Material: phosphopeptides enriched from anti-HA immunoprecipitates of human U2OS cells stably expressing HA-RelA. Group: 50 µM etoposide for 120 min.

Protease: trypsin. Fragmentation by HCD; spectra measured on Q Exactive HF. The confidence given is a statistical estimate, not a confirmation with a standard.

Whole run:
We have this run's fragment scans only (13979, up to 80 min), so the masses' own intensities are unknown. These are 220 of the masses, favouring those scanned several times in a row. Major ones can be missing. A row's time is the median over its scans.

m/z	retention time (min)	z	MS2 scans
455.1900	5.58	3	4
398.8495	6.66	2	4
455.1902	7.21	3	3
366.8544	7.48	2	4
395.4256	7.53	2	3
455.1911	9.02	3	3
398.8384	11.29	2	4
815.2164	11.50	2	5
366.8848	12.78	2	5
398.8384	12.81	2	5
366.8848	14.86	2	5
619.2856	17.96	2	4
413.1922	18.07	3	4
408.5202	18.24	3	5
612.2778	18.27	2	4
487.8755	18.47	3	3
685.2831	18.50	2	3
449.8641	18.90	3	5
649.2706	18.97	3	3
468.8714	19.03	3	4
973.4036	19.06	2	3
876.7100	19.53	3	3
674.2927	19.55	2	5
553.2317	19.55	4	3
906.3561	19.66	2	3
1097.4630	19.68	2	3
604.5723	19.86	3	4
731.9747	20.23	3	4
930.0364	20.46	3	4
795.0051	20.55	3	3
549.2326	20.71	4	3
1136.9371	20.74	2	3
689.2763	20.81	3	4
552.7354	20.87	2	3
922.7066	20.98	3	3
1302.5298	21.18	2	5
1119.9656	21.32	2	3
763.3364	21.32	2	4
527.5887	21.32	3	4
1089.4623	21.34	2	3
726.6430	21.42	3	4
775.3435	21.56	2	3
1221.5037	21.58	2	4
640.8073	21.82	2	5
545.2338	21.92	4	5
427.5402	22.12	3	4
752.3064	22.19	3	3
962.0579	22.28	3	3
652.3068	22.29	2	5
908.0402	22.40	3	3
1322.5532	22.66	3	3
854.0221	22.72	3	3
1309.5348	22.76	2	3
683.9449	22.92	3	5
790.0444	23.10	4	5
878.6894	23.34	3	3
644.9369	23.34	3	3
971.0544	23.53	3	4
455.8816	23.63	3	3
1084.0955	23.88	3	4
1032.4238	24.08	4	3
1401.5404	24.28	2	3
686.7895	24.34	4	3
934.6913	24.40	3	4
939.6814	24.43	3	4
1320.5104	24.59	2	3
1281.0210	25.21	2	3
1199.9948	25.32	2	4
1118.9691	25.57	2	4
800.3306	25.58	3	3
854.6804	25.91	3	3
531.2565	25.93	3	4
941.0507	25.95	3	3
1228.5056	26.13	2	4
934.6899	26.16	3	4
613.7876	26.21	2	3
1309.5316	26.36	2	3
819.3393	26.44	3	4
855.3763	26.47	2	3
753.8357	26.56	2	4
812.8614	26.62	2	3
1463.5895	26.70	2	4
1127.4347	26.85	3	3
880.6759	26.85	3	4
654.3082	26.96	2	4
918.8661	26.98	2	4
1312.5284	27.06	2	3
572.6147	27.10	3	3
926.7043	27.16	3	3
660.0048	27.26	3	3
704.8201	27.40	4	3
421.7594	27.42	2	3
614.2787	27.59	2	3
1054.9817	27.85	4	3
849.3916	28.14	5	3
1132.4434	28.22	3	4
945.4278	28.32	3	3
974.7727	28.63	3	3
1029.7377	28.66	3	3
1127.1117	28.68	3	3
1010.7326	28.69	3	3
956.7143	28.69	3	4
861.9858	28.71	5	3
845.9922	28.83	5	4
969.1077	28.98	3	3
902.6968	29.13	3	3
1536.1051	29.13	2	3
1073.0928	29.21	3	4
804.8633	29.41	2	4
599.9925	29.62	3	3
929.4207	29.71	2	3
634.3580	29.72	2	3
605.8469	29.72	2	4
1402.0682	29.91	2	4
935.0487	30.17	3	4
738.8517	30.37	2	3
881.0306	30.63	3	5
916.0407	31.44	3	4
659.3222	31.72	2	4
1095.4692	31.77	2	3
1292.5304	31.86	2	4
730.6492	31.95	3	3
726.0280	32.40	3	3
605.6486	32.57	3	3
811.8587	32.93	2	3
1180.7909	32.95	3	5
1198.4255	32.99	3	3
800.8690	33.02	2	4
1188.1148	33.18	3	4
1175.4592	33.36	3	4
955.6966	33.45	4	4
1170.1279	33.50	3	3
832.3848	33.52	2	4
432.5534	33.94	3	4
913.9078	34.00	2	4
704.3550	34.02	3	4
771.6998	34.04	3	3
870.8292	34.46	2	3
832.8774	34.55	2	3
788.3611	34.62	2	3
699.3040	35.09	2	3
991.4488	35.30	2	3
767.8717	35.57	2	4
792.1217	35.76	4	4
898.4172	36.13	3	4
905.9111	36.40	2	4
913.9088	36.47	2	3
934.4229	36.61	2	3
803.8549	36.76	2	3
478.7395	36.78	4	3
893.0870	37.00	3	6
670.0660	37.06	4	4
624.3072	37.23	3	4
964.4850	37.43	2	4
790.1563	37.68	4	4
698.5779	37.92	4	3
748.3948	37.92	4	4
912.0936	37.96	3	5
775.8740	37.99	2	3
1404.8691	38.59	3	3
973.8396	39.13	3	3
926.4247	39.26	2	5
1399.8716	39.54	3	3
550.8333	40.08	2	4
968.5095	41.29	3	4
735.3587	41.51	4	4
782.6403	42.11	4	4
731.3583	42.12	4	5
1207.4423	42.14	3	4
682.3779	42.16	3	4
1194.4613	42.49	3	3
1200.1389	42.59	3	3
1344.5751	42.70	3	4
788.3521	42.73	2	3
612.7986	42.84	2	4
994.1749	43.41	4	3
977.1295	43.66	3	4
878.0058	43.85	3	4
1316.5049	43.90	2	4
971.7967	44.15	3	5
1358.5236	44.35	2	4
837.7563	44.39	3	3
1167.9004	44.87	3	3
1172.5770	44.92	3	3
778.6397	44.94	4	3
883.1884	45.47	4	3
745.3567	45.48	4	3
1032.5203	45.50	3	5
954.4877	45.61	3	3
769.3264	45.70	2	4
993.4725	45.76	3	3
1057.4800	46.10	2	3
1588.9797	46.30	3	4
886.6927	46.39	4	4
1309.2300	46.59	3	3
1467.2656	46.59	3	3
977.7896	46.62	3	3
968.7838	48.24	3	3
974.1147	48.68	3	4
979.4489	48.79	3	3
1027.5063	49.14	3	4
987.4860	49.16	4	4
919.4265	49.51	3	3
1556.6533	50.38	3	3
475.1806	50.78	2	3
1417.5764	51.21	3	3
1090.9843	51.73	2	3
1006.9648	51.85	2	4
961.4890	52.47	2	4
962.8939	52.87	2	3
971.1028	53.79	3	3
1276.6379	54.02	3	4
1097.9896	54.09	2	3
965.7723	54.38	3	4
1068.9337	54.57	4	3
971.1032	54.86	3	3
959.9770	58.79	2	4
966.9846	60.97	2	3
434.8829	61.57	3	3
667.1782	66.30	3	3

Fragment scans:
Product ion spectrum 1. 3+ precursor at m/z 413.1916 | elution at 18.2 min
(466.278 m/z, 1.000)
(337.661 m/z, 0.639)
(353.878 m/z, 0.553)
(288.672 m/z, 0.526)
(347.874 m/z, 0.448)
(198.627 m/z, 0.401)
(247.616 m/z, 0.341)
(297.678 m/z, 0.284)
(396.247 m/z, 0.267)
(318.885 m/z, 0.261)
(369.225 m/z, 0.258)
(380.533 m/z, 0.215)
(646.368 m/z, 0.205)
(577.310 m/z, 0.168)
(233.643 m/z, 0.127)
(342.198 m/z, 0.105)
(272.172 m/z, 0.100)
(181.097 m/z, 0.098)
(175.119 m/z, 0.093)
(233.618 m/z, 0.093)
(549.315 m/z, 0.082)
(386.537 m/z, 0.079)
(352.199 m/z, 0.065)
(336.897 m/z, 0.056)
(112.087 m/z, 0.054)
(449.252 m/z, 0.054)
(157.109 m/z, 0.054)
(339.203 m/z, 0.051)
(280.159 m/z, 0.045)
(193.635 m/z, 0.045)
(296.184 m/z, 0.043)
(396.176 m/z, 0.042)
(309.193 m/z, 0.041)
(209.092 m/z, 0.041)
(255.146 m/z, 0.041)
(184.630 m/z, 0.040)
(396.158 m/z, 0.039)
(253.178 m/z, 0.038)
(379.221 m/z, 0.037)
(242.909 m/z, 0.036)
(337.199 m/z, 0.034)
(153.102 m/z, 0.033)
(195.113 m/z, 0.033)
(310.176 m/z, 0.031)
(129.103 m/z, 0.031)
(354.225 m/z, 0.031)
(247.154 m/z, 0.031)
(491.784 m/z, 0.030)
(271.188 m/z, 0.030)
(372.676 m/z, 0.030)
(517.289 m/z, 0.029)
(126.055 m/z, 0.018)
Leading candidate: RRT[Phospho]PT[Phospho]PPPR (prob. 0.99)
From: Serine/arginine repetitive matrix protein 1 (SRRM1, Q8IYB3)
Annotated peaks: 466.278 (y4), 337.661 (b5-H3PO4++), 198.627 (b3-H3PO4++), 247.616 (b3++), 396.247 (b3-H3PO4), 369.225 (y3), 380.533 (prec-H3PO4+++), 646.368 (y6-H3PO4), 233.643 (y4++), 272.172 (y2), 175.119 (y1), 549.315 (y5-H3PO4), 352.199 (y3-NH3), 112.087 (immonium R-NH3), 449.252 (y4-NH3), 157.109 (b2++), 296.184 (b2-NH3), 255.146 (y2-NH3), 195.113 (int(PP)), 247.154 (b4-H3PO4++), 372.676 (y6++)

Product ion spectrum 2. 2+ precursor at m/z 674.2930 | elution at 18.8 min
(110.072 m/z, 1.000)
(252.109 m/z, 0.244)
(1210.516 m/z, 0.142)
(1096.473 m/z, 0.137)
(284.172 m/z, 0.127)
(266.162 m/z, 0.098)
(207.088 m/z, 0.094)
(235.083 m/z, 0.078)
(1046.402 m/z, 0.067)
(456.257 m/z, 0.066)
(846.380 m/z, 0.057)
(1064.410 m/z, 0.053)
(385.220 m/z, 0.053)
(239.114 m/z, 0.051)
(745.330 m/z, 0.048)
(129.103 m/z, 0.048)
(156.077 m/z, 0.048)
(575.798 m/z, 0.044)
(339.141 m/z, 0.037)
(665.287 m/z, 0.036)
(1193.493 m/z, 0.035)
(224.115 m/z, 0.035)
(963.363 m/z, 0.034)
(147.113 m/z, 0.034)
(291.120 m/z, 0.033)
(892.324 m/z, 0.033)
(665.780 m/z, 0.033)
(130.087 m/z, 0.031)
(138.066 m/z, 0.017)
Leading candidate: HNSYTC[Carbamidomethyl]EATHK (prob. 0.99)
Annotated peaks: 110.072 (immonium H), 252.109 (b2), 1210.516 (y10), 1096.473 (y9), 284.172 (y2), 266.162 (y2-H2O), 235.083 (b2-NH3), 1046.402 (b9-H2O), 456.257 (y4), 846.380 (y7), 1064.410 (b9), 385.220 (y3), 239.114 (int(TH)), 745.330 (y6), 129.103 (y1-H2O), 339.141 (b3), 665.287 (prec-H2O++), 1193.493 (y10-NH3), 224.115 (a2), 963.363 (b8), 147.113 (y1), 892.324 (b7), 665.780 (prec-NH3++), 130.087 (y1-NH3)

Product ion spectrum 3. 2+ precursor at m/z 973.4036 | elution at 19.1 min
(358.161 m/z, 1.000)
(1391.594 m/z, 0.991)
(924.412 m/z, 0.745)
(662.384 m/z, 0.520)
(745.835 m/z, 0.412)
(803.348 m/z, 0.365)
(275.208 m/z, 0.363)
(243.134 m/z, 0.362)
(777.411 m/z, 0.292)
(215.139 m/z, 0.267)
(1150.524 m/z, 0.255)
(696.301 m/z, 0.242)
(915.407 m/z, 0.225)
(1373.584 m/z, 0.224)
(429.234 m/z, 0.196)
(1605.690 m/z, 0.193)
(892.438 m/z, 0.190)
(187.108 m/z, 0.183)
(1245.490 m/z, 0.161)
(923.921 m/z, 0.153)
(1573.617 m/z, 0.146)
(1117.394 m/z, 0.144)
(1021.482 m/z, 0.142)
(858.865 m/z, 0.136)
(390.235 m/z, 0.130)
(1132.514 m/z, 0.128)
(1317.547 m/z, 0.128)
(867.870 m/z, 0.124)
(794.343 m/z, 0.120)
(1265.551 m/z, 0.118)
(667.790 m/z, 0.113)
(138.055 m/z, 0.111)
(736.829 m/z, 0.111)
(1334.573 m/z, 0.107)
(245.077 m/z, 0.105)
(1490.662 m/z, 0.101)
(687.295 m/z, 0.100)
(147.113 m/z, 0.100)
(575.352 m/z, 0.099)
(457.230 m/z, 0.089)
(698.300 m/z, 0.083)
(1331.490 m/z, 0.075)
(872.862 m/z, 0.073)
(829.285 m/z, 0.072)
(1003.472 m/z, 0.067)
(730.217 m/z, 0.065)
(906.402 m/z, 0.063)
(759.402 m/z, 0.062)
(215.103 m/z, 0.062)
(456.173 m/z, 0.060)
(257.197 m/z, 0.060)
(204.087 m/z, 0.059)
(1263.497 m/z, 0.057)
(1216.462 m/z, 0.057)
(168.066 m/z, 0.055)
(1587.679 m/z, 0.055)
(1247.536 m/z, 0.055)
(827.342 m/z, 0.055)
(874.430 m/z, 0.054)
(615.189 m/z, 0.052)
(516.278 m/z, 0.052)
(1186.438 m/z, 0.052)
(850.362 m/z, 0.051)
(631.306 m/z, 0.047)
Leading candidate: IEDVGS[Phospho]DEEDDSGKDKK (prob. 0.99)
From: Heat shock protein HSP 90-beta (HSP90AB1, P08238) (or a close relative)
Annotated peaks: 358.161 (b3), 1391.594 (y13-H3PO4), 924.412 (prec-H3PO4++), 662.384 (y6), 745.835 (y14-H3PO4++), 803.348 (y15-H3PO4++), 275.208 (y2), 243.134 (b2), 777.411 (y7), 215.139 (a2), 1150.524 (y10), 696.301 (y13-H3PO4++), 429.234 (a4), 1605.690 (y15-H3PO4), 892.438 (y8), 187.108 (int(DV-CO)), 1573.617 (b15-H3PO4), 1021.482 (y9), 390.235 (y3), 1132.514 (y10-H2O), 867.870 (y16-H3PO4++), 1265.551 (y11), 667.790 (y12-H3PO4++), 1334.573 (y12-H3PO4), 245.077 (int(ED)), 1490.662 (y14-H3PO4), 147.113 (y1), 575.352 (y5), 457.230 (b4), 698.300 (b7-H3PO4), 1003.472 (y9-H2O), 759.402 (y7-H2O), 215.103 (int(DV)), 257.197 (y2-H2O), 1247.536 (y11-H2O), 827.342 (b8-H3PO4), 874.430 (y8-H2O), 1186.438 (b11-H3PO4)

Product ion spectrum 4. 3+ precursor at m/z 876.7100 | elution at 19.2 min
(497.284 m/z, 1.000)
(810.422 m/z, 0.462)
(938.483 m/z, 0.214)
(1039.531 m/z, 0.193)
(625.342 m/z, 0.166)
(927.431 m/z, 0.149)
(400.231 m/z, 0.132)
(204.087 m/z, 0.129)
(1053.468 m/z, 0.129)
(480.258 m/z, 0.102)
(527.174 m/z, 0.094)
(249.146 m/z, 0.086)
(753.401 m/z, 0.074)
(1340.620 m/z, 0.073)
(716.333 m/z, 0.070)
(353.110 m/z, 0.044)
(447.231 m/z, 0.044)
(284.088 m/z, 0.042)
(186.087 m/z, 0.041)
Leading candidate: EDGNEEDKENQGDETQGQQPPQR (prob. 0.90)
From: Y-box-binding protein 1 (YBX1, P67809)
Annotated peaks: 497.284 (y4), 810.422 (y7), 938.483 (y8), 1039.531 (y9), 625.342 (y5), 400.231 (y3), 480.258 (y4-NH3), 527.174 (b5-H2O), 249.146 (y4++), 753.401 (y6), 1340.620 (y12), 284.088 (b3-H2O), 186.087 (int(QG))

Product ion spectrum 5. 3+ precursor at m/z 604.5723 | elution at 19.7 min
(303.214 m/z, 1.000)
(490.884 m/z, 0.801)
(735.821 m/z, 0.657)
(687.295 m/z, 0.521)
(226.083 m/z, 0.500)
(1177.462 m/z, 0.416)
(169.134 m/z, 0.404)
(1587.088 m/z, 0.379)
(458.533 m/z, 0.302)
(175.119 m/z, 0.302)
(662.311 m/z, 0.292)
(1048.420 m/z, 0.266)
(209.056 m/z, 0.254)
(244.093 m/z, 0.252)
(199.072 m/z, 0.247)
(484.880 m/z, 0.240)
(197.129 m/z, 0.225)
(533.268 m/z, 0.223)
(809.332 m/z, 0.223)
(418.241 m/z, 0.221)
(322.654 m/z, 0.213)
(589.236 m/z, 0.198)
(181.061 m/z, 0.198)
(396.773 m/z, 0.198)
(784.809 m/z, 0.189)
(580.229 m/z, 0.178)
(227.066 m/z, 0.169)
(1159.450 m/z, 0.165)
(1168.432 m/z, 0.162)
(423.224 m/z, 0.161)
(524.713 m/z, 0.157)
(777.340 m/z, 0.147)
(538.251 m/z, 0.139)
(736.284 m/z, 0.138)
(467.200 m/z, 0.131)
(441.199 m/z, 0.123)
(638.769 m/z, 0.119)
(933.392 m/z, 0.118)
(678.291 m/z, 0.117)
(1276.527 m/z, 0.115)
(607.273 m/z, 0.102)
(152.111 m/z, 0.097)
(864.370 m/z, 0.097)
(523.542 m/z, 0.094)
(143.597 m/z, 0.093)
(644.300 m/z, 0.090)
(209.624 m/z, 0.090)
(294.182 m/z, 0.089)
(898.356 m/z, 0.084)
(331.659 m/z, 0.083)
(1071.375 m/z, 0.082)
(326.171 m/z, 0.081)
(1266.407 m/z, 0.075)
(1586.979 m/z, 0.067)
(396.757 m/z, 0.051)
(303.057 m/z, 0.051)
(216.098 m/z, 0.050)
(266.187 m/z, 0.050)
Leading candidate: ENPPVEDS[Phospho]SDEDDKR (prob. 0.95)
From: Dolichyl-diphosphooligosaccharide--protein glycosyltransferase subunit STT3B (STT3B, Q8TCJ2)
Annotated peaks: 303.214 (y2), 735.821 (y13-H3PO4++), 687.295 (y12-H3PO4++), 226.083 (b2-H2O), 1177.462 (y10-H3PO4), 169.134 (int(PV-CO)), 175.119 (y1), 662.311 (y5), 1048.420 (y9-H3PO4), 244.093 (b2), 197.129 (int(PV)), 533.268 (y4), 418.241 (y3), 322.654 (y5-H2O++), 589.236 (y10-H3PO4++), 784.809 (y13++), 227.066 (b2-NH3), 423.224 (int(PPVE)), 524.713 (y9-H3PO4++), 777.340 (y6), 538.251 (int(PPVED)), 736.284 (y12++), 467.200 (y8-H3PO4++), 441.199 (int(PVED)), 638.769 (y11-H3PO4++), 933.392 (y8-H3PO4), 1276.527 (y11-H3PO4), 152.111 (y2++), 864.370 (y7), 523.542 (y13+++), 143.597 (y2-NH3++), 644.300 (y5-H2O), 209.624 (y3++), 294.182 (int(PPV)), 331.659 (y5++), 326.171 (int(PVE)), 216.098 (a2)

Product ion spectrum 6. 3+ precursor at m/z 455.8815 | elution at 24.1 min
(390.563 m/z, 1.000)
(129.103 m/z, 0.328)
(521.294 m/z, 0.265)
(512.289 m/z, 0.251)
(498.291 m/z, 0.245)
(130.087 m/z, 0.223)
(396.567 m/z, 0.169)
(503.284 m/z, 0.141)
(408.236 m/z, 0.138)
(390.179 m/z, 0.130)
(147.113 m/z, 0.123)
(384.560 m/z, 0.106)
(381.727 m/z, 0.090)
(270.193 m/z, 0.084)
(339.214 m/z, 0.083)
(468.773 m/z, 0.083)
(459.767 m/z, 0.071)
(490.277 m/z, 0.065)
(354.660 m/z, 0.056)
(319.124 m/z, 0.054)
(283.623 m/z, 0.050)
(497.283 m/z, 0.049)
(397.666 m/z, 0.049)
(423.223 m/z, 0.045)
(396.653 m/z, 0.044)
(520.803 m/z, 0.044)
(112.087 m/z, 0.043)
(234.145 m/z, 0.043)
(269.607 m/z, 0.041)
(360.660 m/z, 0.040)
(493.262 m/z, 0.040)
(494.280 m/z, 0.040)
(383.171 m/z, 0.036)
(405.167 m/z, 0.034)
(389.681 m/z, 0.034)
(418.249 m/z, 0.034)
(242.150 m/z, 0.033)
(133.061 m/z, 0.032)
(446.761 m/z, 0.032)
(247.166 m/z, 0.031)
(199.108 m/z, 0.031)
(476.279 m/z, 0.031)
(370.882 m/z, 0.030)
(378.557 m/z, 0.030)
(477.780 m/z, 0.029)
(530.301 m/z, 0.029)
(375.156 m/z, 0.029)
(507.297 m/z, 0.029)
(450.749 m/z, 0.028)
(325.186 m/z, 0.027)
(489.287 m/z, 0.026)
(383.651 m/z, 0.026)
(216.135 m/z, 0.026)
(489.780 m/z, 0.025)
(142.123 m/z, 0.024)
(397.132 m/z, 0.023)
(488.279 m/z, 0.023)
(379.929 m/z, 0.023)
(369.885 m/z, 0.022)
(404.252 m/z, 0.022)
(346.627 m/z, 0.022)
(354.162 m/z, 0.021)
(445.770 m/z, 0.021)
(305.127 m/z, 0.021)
Leading candidate: RLS[Phospho]S[Phospho]LRASTSK (prob. 0.95)
From: Small ribosomal subunit protein eS6 (RPS6, P62753)
Annotated peaks: 129.103 (y1-H2O), 130.087 (y1-NH3), 147.113 (y1), 381.727 (y7++), 270.193 (b2), 339.214 (b3-H3PO4), 423.223 (prec-H3PO4+++), 112.087 (immonium R-NH3), 234.145 (y2), 493.262 (y5), 325.186 (y6++), 216.135 (y2-H2O)

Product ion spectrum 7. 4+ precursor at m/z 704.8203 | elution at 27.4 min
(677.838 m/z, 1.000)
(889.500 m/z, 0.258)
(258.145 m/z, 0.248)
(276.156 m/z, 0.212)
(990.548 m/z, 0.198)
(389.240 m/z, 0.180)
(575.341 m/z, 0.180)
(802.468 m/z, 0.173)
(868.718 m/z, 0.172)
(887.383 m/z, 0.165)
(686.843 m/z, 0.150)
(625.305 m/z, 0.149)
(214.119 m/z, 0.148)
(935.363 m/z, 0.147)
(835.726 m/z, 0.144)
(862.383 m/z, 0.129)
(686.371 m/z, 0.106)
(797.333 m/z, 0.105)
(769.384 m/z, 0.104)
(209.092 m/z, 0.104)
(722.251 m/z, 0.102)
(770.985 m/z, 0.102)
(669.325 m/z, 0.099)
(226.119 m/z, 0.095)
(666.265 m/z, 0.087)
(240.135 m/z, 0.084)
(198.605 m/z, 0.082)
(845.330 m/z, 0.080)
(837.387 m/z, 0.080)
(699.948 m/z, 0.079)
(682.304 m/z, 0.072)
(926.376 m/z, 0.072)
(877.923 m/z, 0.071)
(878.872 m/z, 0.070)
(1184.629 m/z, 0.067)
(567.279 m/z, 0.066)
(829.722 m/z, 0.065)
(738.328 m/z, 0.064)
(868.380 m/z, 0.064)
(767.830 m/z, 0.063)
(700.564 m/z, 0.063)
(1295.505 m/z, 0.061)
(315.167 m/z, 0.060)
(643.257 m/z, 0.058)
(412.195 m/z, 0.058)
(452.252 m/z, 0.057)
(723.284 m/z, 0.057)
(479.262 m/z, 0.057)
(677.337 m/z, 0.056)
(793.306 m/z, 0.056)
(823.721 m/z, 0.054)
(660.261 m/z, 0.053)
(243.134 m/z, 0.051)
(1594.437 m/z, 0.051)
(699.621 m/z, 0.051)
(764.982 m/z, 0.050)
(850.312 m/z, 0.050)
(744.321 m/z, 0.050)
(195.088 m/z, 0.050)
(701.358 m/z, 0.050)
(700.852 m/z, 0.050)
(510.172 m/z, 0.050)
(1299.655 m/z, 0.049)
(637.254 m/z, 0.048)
Leading candidate: NVGERS[Phospho]PDQSEHTDGHTSVQSVIEK (prob. 0.99)
From: TNFAIP3-interacting protein 2 (TNIP2, Q8NFZ5)
Annotated peaks: 889.500 (y8), 258.145 (y2-H2O), 276.156 (y2), 990.548 (y9), 389.240 (y3), 575.341 (y5), 802.468 (y7), 868.718 (y23+++ isotope), 625.305 (b6-H3PO4), 214.119 (b2), 935.363 (b8), 686.371 (y6-NH3), 769.384 (y14++), 845.330 (b15++), 837.387 (b8-H3PO4), 1184.629 (y11), 868.380 (y23+++), 767.830 (b14-H3PO4++), 700.564 (prec-NH3++++), 315.167 (int(SVQ)), 643.257 (b17+++), 723.284 (b6), 701.358 (y13++ isotope), 700.852 (y13++), 510.172 (int(GERS[Phospho])), 1299.655 (y12)

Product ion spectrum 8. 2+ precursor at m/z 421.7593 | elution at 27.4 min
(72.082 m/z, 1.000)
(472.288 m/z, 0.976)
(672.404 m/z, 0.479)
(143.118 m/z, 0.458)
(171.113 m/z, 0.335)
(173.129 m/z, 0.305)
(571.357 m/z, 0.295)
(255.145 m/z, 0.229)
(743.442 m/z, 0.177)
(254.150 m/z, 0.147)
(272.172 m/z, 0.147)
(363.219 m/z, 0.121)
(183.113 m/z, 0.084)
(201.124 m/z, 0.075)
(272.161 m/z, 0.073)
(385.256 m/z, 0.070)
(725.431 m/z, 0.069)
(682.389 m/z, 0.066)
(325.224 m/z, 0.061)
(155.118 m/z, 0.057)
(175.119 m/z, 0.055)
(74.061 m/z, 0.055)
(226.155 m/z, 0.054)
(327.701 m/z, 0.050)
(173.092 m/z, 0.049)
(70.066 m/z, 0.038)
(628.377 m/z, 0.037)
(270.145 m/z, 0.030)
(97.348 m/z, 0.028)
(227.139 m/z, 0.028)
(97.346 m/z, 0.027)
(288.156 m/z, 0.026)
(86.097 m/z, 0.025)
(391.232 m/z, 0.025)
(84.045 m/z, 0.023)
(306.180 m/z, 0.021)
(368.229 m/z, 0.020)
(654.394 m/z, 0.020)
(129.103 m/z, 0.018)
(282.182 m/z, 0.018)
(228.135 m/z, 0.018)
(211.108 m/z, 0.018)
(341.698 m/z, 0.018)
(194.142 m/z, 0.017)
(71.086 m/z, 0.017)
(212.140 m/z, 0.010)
Leading candidate: VATVSLPR (prob. 0.99)
From: Trypsin (P00761, Sus scrofa), a common contaminant
Annotated peaks: 72.082 (immonium V), 472.288 (y4), 672.404 (y6), 143.118 (a2), 171.113 (b2), 173.129 (int(TV-CO)), 571.357 (y5), 255.145 (y2-NH3), 743.442 (y7), 254.150 (b3-H2O), 272.172 (y2), 363.219 (y7-H2O++), 183.113 (int(TV-H2O)), 201.124 (int(TV)), 272.161 (b3), 385.256 (y3), 725.431 (y7-H2O), 175.119 (y1), 74.061 (immonium T), 327.701 (y6-H2O++), 173.092 (int(AT)), 70.066 (immonium P), 270.145 (int(TVS-H2O)), 288.156 (int(TVS)), 86.097 (immonium L/I), 368.229 (y3-NH3), 654.394 (y6-H2O), 228.135 (y4-NH3++)

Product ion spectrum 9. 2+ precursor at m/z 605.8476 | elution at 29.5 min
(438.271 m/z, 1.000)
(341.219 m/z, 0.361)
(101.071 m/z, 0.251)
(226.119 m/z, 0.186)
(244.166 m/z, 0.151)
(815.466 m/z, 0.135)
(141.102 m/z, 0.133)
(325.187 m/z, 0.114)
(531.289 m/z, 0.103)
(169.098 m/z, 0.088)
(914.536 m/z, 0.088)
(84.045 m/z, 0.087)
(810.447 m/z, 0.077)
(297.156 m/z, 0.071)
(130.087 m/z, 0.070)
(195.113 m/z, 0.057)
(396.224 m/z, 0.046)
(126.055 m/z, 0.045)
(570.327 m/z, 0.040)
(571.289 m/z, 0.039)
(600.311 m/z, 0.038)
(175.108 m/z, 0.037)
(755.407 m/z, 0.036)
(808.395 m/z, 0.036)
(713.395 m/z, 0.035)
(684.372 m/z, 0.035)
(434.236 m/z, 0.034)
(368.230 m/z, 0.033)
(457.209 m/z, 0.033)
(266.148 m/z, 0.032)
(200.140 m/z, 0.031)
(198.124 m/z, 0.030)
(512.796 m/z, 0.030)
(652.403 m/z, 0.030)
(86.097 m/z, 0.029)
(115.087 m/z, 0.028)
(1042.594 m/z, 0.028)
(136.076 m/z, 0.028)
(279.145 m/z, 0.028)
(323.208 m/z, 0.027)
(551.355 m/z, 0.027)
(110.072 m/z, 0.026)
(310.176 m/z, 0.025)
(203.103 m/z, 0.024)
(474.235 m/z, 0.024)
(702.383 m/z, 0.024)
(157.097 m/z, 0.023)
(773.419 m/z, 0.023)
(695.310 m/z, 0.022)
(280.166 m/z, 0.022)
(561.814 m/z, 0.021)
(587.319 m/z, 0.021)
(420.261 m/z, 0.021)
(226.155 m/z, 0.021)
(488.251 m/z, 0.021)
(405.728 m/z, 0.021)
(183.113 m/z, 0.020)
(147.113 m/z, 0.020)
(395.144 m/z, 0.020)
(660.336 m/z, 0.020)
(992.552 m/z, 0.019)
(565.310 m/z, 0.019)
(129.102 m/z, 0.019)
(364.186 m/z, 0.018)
Leading candidate: APQVYTIPPPK (prob. 0.99)
Annotated peaks: 438.271 (y4), 341.219 (y3), 101.071 (immonium Q), 226.119 (int(PQ)), 244.166 (y2), 815.466 (y7), 141.102 (a2), 325.187 (int(PQV)), 169.098 (b2), 914.536 (y8), 84.045 (immonium Q-NH3), 297.156 (b3), 130.087 (y1-NH3), 195.113 (int(PP)), 396.224 (b4), 570.327 (y10++), 755.407 (b7-H2O), 368.230 (a4), 198.124 (int(PQ-CO)), 512.796 (y9-H2O++), 652.403 (y6), 86.097 (immonium L/I), 1042.594 (y9), 136.076 (immonium Y), 279.145 (b3-H2O), 323.208 (y3-H2O), 551.355 (y5), 702.383 (int(PQVYTI)), 773.419 (b7), 561.814 (y10-NH3++), 420.261 (y4-H2O), 226.155 (y2-H2O), 488.251 (int(PQVY)), 147.113 (y1), 660.336 (b6), 129.102 (y1-H2O), 364.186 (int(VYT))

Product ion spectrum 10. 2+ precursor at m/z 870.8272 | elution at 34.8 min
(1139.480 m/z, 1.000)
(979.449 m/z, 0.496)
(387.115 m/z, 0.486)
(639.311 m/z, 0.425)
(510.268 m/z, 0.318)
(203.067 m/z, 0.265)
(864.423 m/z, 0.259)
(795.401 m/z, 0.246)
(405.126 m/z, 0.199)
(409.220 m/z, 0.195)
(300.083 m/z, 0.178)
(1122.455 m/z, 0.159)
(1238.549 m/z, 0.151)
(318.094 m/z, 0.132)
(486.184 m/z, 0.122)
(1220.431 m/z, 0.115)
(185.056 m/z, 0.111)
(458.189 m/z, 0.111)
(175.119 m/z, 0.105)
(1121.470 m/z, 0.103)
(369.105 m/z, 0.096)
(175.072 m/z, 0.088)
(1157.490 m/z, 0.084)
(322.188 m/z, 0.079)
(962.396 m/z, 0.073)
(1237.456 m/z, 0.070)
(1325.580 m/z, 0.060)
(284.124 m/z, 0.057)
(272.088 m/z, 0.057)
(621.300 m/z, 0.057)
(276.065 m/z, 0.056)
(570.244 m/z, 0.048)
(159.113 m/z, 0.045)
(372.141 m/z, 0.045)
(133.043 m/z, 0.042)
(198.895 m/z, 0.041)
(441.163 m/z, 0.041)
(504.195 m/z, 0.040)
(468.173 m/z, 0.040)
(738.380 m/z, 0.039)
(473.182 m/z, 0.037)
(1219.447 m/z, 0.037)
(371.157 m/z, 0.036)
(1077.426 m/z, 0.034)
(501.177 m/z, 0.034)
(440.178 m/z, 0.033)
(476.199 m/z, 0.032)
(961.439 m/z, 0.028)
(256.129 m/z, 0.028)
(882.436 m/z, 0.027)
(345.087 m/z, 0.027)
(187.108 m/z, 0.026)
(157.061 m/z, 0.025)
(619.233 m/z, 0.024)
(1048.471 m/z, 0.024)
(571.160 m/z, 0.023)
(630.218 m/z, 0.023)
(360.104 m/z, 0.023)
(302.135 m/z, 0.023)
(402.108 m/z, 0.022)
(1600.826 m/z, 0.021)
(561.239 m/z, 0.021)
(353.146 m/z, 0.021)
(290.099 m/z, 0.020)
Leading candidate: DSDSVC[Carbamidomethyl]DS[Phospho]GVETSFR (prob. 0.99)
From: Nuclear factor NF-kappa-B p105 subunit (NFKB1, P19838)
Annotated peaks: 1139.480 (y10-H3PO4), 979.449 (y9-H3PO4), 387.115 (b4-H2O), 639.311 (y5), 510.268 (y4), 203.067 (b2), 864.423 (y8-H3PO4), 795.401 (y7), 405.126 (b4), 409.220 (y3), 300.083 (b3-H2O), 1238.549 (y11-H3PO4), 318.094 (b3), 486.184 (b5-H2O), 1220.431 (y10-NH3), 185.056 (b2-H2O), 175.119 (y1), 175.072 (a2), 322.188 (y2), 962.396 (y8), 1237.456 (y10), 1325.580 (y12-H3PO4), 284.124 (int(DSV-H2O)), 621.300 (y5-H2O), 276.065 (int(C[Carbamidomethyl]D)), 570.244 (y10-H3PO4++), 159.113 (int(SV-CO)), 133.043 (immonium C(cam)), 504.195 (b5), 738.380 (y6), 1219.447 (y10-H2O), 1077.426 (y9), 476.199 (a5), 187.108 (int(SV)), 619.233 (y10++), 302.135 (int(DSV)), 290.099 (a3)

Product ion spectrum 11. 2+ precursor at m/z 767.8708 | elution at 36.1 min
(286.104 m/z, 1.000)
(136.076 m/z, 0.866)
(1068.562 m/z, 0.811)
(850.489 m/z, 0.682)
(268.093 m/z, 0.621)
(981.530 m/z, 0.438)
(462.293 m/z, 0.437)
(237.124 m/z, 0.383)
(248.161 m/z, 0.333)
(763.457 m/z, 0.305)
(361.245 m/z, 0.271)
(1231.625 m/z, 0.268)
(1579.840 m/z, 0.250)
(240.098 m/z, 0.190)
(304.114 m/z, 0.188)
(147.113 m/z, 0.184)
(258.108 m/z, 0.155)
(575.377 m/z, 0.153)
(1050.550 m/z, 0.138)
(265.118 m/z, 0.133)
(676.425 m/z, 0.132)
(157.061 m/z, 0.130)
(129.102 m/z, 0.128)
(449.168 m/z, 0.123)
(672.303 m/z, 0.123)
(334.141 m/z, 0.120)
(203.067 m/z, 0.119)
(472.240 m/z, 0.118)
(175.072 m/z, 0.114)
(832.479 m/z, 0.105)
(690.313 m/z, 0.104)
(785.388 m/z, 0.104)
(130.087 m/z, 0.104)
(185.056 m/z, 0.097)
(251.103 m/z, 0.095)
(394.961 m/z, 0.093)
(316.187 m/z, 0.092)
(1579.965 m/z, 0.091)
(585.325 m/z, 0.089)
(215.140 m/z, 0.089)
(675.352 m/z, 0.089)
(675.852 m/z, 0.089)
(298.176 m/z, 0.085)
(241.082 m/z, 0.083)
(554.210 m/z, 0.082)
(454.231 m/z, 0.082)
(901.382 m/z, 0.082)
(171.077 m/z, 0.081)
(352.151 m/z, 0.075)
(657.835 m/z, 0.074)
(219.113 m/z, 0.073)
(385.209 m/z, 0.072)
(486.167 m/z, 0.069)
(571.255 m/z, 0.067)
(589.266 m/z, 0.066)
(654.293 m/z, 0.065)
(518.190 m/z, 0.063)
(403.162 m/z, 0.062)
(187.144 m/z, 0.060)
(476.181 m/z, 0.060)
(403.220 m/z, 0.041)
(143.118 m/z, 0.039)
Leading candidate: DSTYSMSSTLTLTK (prob. 0.99)
Annotated peaks: 286.104 (b3-H2O), 136.076 (immonium Y), 1068.562 (y10), 850.489 (y8), 981.530 (y9), 462.293 (y4), 237.124 (int(TY-CO)), 248.161 (y2), 763.457 (y7), 361.245 (y3), 1231.625 (y11), 304.114 (b3), 147.113 (y1), 575.377 (y5), 1050.550 (y10-H2O), 265.118 (int(TY)), 676.425 (y6), 129.102 (y1-H2O), 449.168 (b4-H2O), 334.141 (int(STY-H2O)), 203.067 (b2), 175.072 (a2), 832.479 (y8-H2O), 130.087 (y1-NH3), 185.056 (b2-H2O), 251.103 (int(YS)), 316.187 (int(TLT)), 215.140 (int(TL)), 298.176 (int(TLT-H2O)), 554.210 (b5), 352.151 (int(STY)), 657.835 (y12-H2O++), 187.144 (int(TL-CO)), 403.220 (int(STLT))

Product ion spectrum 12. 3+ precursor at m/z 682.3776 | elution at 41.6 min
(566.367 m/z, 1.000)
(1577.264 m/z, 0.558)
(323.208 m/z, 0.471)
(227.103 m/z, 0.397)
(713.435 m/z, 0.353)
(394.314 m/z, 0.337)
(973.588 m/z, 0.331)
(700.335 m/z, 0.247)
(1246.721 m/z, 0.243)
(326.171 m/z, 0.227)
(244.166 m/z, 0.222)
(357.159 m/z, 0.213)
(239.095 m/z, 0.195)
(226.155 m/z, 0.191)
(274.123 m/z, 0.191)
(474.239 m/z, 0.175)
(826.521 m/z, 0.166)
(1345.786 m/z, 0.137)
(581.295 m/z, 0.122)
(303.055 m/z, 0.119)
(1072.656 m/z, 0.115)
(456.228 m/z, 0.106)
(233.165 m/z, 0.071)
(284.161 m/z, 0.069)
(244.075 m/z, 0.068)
Leading candidate: IC[Carbamidomethyl]TVPEVSSVFIFPPKPK (prob. 0.99)
Annotated peaks: 566.367 (y5), 323.208 (int(PPK)), 227.103 (int(PE)), 713.435 (y6), 973.588 (y8), 700.335 (b6), 1246.721 (y11), 326.171 (int(VPE)), 244.166 (y2), 357.159 (b3-H2O), 226.155 (y2-H2O), 274.123 (b2), 474.239 (b4), 826.521 (y7), 1345.786 (y12), 1072.656 (y9), 456.228 (b4-H2O)

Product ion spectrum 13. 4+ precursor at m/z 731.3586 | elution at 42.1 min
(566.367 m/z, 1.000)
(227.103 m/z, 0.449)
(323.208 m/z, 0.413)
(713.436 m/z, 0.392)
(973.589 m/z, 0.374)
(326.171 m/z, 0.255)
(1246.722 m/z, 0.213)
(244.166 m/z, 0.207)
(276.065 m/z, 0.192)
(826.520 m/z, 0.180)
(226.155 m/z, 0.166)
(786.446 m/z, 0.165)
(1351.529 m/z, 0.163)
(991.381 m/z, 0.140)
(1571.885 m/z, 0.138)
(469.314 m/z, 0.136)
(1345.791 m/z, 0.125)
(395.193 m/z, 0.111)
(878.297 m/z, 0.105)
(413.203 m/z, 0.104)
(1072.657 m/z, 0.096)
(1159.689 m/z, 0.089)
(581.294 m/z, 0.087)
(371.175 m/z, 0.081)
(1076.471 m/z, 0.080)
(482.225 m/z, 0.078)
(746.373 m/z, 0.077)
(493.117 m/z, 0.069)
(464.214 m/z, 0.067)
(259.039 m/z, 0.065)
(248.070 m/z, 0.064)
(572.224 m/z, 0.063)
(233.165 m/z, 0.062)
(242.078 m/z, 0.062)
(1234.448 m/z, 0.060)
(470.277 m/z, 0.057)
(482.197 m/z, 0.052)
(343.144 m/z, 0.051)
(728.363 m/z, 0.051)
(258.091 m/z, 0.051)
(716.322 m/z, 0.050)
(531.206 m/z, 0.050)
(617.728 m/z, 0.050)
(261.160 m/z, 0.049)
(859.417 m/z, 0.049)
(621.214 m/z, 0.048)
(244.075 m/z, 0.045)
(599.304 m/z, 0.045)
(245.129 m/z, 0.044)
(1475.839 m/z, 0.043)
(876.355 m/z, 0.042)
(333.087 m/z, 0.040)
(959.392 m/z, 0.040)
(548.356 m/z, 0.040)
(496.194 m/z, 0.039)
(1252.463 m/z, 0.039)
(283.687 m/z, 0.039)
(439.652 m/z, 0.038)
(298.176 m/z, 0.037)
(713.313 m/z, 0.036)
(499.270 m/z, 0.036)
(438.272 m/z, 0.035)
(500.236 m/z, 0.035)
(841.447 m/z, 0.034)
Compared with scan 12, the neutral mass is about 877.29 Da heavier. Recurring here: that scan's y2, y5, y6, y7, y8, y9, y11 and y12. Shifted by that mass: that scan's b4 to 1351.529 (b11 here).
Leading candidate: DC[Carbamidomethyl]GC[Carbamidomethyl]KPC[Carbamidomethyl]IC[Carbamidomethyl]TVPEVSSVFIFPPKPK (prob. 0.99)
Annotated peaks: 566.367 (y5), 227.103 (int(PE)), 323.208 (int(PPK)), 713.436 (y6), 973.589 (y8), 326.171 (int(VPE)), 1246.722 (y11), 244.166 (y2), 276.065 (b2), 826.520 (y7), 226.155 (y2-H2O), 786.446 (y14++), 1351.529 (b11), 991.381 (b8), 1571.885 (y14), 469.314 (y4), 1345.791 (y12), 878.297 (b7), 413.203 (int(PEVS)), 1072.657 (y9), 1159.689 (y10), 371.175 (int(PC[Carbamidomethyl]I)), 493.117 (b4), 248.070 (a2), 233.165 (int(FI-CO)), 1234.448 (b10-H2O), 470.277 (int(FPPK)), 258.091 (int(PC[Carbamidomethyl])), 531.206 (int(PC[Carbamidomethyl]IC[Carbamidomethyl])), 617.728 (b10-H2O++), 261.160 (int(FI)), 621.214 (b5), 599.304 (int(PEVSSV)), 245.129 (int(FP)), 333.087 (b3), 496.194 (b8++), 1252.463 (b10), 283.687 (y5++), 439.652 (b7++), 298.176 (int(TVP)), 499.270 (int(KPC[Carbamidomethyl]I)), 500.236 (int(PEVSS))

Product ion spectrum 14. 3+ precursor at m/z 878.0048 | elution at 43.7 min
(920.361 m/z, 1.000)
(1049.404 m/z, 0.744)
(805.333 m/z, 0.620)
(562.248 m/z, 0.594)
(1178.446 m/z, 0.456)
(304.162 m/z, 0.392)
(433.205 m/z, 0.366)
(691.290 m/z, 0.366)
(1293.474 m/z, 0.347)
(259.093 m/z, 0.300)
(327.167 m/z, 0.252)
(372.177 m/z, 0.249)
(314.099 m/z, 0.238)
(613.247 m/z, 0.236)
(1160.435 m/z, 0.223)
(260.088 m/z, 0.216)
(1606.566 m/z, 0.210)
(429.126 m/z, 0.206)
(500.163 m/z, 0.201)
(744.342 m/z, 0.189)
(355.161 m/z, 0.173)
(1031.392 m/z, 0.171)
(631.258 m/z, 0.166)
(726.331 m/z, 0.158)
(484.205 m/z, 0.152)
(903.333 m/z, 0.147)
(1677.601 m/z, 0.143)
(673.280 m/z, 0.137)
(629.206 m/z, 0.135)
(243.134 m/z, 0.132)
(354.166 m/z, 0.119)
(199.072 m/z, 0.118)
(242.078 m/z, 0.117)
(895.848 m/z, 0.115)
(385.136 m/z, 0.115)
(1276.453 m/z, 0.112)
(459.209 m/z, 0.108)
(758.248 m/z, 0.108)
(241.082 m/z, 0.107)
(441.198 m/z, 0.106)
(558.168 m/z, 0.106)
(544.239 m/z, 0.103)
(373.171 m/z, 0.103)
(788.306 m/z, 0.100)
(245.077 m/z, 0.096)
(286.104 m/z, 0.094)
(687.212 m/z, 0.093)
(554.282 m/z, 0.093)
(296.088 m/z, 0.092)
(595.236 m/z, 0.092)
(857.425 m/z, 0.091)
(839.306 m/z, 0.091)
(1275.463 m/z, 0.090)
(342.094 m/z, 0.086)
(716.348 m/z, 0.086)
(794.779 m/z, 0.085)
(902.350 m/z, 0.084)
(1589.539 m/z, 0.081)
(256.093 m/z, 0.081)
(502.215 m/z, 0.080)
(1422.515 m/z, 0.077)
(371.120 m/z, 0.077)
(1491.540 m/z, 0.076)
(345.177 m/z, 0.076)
Leading candidate: GDSIEEILADS[Phospho]EDEEDNEEEER (prob. 0.99)
From: RRP12-like protein (RRP12, Q5JTH9)
Annotated peaks: 920.361 (y7), 1049.404 (y8), 805.333 (y6), 562.248 (y4), 1178.446 (y9), 304.162 (y2), 433.205 (y3), 691.290 (y5), 1293.474 (y10), 259.093 (int(EE)), 372.177 (int(IEE)), 613.247 (b6-H2O), 1160.435 (y9-H2O), 260.088 (b3), 1606.566 (y13-H3PO4), 744.342 (b7), 355.161 (b4-H2O), 1031.392 (y8-H2O), 631.258 (b6), 726.331 (b7-H2O), 484.205 (b5-H2O), 903.333 (y7-NH3), 1677.601 (y14-H3PO4), 673.280 (y5-H2O), 243.134 (int(IE)), 354.166 (int(IEE-H2O)), 242.078 (b3-H2O), 895.848 (y15-H3PO4++), 1276.453 (y10-NH3), 459.209 (int(SIEE)), 241.082 (int(EE-H2O)), 544.239 (y4-H2O), 373.171 (b4), 788.306 (y6-NH3), 245.077 (int(ED)), 857.425 (b8), 839.306 (y14-H3PO4++), 1275.463 (y10-H2O), 716.348 (a7), 902.350 (y7-H2O), 502.215 (b5), 1422.515 (y11), 1491.540 (y12-H3PO4), 345.177 (a4)

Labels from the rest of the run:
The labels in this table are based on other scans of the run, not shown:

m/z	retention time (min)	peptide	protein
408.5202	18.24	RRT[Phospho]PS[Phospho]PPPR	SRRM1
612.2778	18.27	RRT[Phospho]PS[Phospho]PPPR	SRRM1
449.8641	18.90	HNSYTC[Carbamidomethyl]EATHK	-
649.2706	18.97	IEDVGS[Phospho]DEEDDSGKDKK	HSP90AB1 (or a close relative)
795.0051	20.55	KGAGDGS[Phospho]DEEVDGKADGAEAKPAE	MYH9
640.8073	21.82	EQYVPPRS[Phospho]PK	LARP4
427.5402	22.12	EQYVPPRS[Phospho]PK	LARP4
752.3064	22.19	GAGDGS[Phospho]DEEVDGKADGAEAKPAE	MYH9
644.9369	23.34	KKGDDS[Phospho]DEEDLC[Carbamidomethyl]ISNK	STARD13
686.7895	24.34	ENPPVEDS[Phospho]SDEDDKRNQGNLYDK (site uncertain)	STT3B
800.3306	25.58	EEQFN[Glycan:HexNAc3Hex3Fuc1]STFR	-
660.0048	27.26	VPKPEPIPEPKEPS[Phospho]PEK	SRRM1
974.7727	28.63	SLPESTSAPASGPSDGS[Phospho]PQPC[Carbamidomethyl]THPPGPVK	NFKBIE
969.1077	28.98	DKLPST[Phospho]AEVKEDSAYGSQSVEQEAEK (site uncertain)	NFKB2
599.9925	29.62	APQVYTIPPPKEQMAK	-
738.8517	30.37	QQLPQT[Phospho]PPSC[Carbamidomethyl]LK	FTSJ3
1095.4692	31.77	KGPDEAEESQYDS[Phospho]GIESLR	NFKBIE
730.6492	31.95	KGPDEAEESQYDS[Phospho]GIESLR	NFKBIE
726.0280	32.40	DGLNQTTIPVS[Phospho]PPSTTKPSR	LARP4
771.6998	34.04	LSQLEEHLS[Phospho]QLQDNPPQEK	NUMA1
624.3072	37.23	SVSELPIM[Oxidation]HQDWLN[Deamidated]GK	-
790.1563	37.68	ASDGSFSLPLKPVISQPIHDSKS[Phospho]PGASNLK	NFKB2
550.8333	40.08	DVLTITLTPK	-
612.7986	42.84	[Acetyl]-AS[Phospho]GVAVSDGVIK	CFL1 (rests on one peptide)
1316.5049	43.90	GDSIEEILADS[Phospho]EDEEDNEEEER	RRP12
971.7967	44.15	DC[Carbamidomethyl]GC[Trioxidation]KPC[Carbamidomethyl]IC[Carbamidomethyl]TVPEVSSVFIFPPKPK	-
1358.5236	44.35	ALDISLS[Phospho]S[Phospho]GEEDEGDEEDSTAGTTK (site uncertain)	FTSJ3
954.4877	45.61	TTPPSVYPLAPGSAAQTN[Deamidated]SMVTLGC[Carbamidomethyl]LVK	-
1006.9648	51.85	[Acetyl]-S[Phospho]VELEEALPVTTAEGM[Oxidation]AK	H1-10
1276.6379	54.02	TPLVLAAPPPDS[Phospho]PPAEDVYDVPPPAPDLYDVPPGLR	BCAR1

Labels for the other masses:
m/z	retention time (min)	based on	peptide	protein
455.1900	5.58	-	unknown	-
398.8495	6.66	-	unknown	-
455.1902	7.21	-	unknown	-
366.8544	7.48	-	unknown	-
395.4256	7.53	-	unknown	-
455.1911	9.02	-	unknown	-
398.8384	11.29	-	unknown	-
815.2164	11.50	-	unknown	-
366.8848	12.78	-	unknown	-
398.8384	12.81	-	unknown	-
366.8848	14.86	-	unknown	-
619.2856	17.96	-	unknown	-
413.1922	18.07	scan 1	RRT[Phospho]PT[Phospho]PPPR	SRRM1
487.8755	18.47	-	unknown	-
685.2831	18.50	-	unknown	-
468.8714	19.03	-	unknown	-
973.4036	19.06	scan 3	IEDVGS[Phospho]DEEDDSGKDKK	HSP90AB1 (or a close relative)
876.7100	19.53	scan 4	EDGNEEDKENQGDETQGQQPPQR	YBX1
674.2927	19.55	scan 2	HNSYTC[Carbamidomethyl]EATHK	-
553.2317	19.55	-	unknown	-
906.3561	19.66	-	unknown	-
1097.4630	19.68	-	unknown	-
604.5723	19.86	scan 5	ENPPVEDS[Phospho]SDEDDKR	STT3B
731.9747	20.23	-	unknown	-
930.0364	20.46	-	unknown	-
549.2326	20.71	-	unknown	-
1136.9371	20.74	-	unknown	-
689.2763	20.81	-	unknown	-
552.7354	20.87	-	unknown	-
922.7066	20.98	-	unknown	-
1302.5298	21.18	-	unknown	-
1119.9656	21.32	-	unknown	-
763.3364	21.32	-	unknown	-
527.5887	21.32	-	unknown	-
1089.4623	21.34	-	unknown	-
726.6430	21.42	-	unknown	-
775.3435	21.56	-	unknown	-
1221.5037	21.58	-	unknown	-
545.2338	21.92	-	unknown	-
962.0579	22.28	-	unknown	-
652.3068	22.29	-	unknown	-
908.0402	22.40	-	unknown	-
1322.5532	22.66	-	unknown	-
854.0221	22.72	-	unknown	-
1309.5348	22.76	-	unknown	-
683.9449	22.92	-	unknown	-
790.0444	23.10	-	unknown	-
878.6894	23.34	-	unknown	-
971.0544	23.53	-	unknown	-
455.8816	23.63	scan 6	RLS[Phospho]S[Phospho]LRASTSK	RPS6
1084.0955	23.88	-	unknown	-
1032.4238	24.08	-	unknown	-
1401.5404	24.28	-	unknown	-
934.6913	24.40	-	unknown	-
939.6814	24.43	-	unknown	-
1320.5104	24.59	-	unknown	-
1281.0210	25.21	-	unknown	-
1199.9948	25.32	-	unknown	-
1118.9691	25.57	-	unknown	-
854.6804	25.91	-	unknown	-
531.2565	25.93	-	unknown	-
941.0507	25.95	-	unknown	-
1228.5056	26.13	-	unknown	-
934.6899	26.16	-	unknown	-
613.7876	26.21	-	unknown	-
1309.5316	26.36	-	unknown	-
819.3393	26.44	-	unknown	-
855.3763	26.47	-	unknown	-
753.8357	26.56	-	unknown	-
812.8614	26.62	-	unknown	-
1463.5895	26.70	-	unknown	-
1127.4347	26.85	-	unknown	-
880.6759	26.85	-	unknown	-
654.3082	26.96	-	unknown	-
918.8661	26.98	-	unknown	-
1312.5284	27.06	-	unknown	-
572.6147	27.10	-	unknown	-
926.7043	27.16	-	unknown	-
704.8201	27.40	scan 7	NVGERS[Phospho]PDQSEHTDGHTSVQSVIEK	TNIP2
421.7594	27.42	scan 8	VATVSLPR	Trypsin (P00761) of Sus scrofa, a contaminant
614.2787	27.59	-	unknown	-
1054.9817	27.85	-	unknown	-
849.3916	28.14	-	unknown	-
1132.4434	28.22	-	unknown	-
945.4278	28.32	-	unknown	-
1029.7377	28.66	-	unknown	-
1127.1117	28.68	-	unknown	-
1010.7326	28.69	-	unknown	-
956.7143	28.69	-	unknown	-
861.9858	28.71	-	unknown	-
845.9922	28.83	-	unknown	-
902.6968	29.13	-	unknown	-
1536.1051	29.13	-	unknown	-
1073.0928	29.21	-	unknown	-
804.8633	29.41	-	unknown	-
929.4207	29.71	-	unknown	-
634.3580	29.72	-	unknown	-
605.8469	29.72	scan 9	APQVYTIPPPK	-
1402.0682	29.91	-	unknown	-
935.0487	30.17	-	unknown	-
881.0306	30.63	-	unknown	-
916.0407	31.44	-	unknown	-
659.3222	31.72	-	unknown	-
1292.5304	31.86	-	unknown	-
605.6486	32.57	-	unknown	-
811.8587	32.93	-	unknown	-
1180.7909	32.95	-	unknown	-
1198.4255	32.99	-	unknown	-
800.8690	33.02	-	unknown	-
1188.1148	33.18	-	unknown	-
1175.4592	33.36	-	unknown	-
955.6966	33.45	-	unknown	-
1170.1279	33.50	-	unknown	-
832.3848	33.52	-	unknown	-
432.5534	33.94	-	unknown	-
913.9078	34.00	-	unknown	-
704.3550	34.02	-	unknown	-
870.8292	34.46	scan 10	DSDSVC[Carbamidomethyl]DS[Phospho]GVETSFR	NFKB1
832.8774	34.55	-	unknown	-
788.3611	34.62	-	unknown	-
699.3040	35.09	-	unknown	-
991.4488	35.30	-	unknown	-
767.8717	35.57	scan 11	DSTYSMSSTLTLTK	-
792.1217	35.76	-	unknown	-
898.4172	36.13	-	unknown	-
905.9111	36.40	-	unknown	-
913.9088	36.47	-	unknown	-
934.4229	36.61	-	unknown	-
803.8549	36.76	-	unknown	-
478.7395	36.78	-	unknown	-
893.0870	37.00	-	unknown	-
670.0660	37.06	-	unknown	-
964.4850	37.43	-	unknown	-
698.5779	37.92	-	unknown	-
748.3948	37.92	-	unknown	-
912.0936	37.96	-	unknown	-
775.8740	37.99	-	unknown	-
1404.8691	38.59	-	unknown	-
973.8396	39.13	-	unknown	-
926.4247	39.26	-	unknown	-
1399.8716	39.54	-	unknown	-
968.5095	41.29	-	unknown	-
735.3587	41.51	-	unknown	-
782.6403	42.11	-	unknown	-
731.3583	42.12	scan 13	DC[Carbamidomethyl]GC[Carbamidomethyl]KPC[Carbamidomethyl]IC[Carbamidomethyl]TVPEVSSVFIFPPKPK	-
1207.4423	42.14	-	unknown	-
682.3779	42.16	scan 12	IC[Carbamidomethyl]TVPEVSSVFIFPPKPK	-
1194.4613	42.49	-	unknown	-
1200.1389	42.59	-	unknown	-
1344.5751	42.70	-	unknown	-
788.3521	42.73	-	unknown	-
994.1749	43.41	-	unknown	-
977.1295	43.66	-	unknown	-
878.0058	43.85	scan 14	GDSIEEILADS[Phospho]EDEEDNEEEER	RRP12
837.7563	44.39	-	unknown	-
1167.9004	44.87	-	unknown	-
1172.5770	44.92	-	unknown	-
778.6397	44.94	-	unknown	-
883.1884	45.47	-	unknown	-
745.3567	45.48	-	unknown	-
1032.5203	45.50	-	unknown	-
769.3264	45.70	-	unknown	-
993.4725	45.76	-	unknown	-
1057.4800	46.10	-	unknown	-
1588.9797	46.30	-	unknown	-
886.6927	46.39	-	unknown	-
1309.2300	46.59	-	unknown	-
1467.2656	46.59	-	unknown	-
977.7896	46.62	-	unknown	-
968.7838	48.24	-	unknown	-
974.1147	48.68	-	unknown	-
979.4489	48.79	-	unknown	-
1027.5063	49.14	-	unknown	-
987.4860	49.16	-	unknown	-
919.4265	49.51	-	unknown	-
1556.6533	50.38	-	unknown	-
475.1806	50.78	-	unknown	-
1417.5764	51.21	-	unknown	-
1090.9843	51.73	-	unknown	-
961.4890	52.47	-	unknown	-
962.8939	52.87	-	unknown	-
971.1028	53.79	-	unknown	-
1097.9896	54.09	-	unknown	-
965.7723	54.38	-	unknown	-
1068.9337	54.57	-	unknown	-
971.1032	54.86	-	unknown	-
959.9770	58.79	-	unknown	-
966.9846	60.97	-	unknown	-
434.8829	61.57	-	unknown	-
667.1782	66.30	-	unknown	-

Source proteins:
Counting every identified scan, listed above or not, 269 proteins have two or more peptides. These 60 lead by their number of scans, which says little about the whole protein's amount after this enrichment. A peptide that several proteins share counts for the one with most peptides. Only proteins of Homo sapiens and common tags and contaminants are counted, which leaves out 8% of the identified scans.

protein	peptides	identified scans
Serine/arginine repetitive matrix protein 1 (SRRM1, Q8IYB3)	23	61
Transcription factor p65 (RELA, Q04206)	21	55
Nuclear factor NF-kappa-B p100 subunit (NFKB2, Q00653)	25	53
Treacle protein (TCOF1, Q13428)	20	37
Nuclear factor NF-kappa-B p105 subunit (NFKB1, P19838)	10	37
NF-kappa-B inhibitor epsilon (NFKBIE, O00221)	12	31
Y-box-binding protein 1 (YBX1, P67809)	9	28
pre-rRNA 2'-O-ribose RNA methyltransferase FTSJ3 (FTSJ3, Q8IY81)	11	24
Breast cancer anti-estrogen resistance protein 1 (BCAR1, P56945)	9	21
RNA cytosine C(5)-methyltransferase NSUN2 (NSUN2, Q08J23)	7	19
ATP-binding cassette sub-family F member 1 (ABCF1, Q8NE71)	9	18
Breast cancer anti-estrogen resistance protein 3 (BCAR3, O75815)	9	17
Nuclear mitotic apparatus protein 1 (NUMA1, Q14980)	8	17
La-related protein 4 (LARP4, Q71RC2)	4	17
NF-kappa-B inhibitor beta (NFKBIB, Q15653)	9	16
Probable ATP-dependent RNA helicase DDX41 (DDX41, Q9UJV9)	7	15
Melanoma-associated antigen D2 (MAGED2, Q9UNF1)	6	15
Dolichyl-diphosphooligosaccharide--protein glycosyltransferase subunit STT3B (STT3B, Q8TCJ2)	6	15
Plectin (PLEC, Q15149)	10	14
RRP12-like protein (RRP12, Q5JTH9)	3	14
PHD and RING finger domain-containing protein 1 (PHRF1, Q9P1Y6)	10	13
BRCA1-A complex subunit RAP80 (UIMC1, Q96RL1)	7	13
Histone H1.4 (H1-4, P10412)	6	13
Small ribosomal subunit protein uS3 (RPS3, P23396)	6	13
NF-kappa-B inhibitor alpha (NFKBIA, P25963)	3	12
Rho GTPase-activating protein 23 (ARHGAP23, Q9P227)	10	11
Small ribosomal subunit protein eS1 (RPS3A, P61247)	8	11
Zinc finger protein 281 (ZNF281, Q9Y2X9)	7	11
Myosin-9 (MYH9, P35579)	4	11
Unconventional myosin-IXb (MYO9B, Q13459)	8	10
Ras GTPase-activating protein nGAP (RASAL2, Q9UJF2)	8	10
Vimentin (VIM, P08670)	8	10
U3 small nucleolar RNA-associated protein 14 homolog A (UTP14A, Q9BVJ6)	6	10
Something about silencing protein 10 (UTP3, Q9NQZ2)	4	10
Small ribosomal subunit protein uS13 (RPS18, P62269)	8	9
Trypsin (P00761, Sus scrofa), a common contaminant	6	9
Kinesin-like protein KIF18B (KIF18B, Q86Y91)	5	9
Inner centromere protein (INCENP, Q9NQS7)	4	9
Alpha-S1-casein (CSN1S1, P02662, Bos taurus), a common contaminant	4	9
MAP7 domain-containing protein 1 (MAP7D1, Q3KQU3)	8	8
Protein SON (SON, P18583)	8	8
Neuroblast differentiation-associated protein AHNAK (AHNAK, Q09666)	7	8
Kinesin-like protein KIF23 (KIF23, Q02241)	6	8
Small ribosomal subunit protein uS11 (RPS14, P62263)	6	8
StAR-related lipid transfer protein 13 (STARD13, Q9Y3M8)	6	8
Rho guanine nucleotide exchange factor 40 (ARHGEF40, Q8TER5)	5	8
TNFAIP3-interacting protein 2 (TNIP2, Q8NFZ5)	3	8
Beta-casein (CSN2, P02666, Bos taurus), a common contaminant	3	8
RNA-binding protein 14 (RBM14, Q96PK6)	2	8
NHS-like protein 3 (NHSL3, Q9P206)	7	7
Deoxynucleotidyltransferase terminal-interacting protein 2 (DNTTIP2, Q5QJE6)	6	7
Cell division cycle-associated protein 2 (CDCA2, Q69YH5)	6	7
Large ribosomal subunit protein eL13 (RPL13, P26373)	6	7
Small ribosomal subunit protein uS17 (RPS11, P62280)	6	7
Small ribosomal subunit protein eS17 (RPS17, P08708)	5	7
Small ribosomal subunit protein eS6 (RPS6, P62753)	5	7
ATP-dependent RNA helicase DDX54 (DDX54, Q8TDD1)	5	7
E3 ubiquitin-protein ligase RBBP6 (RBBP6, Q7Z6E9)	5	7
Small ribosomal subunit protein eS8 (RPS8, P62241)	5	7
Alpha-S2-casein (CSN1S2, P02663, Bos taurus), a common contaminant	5	7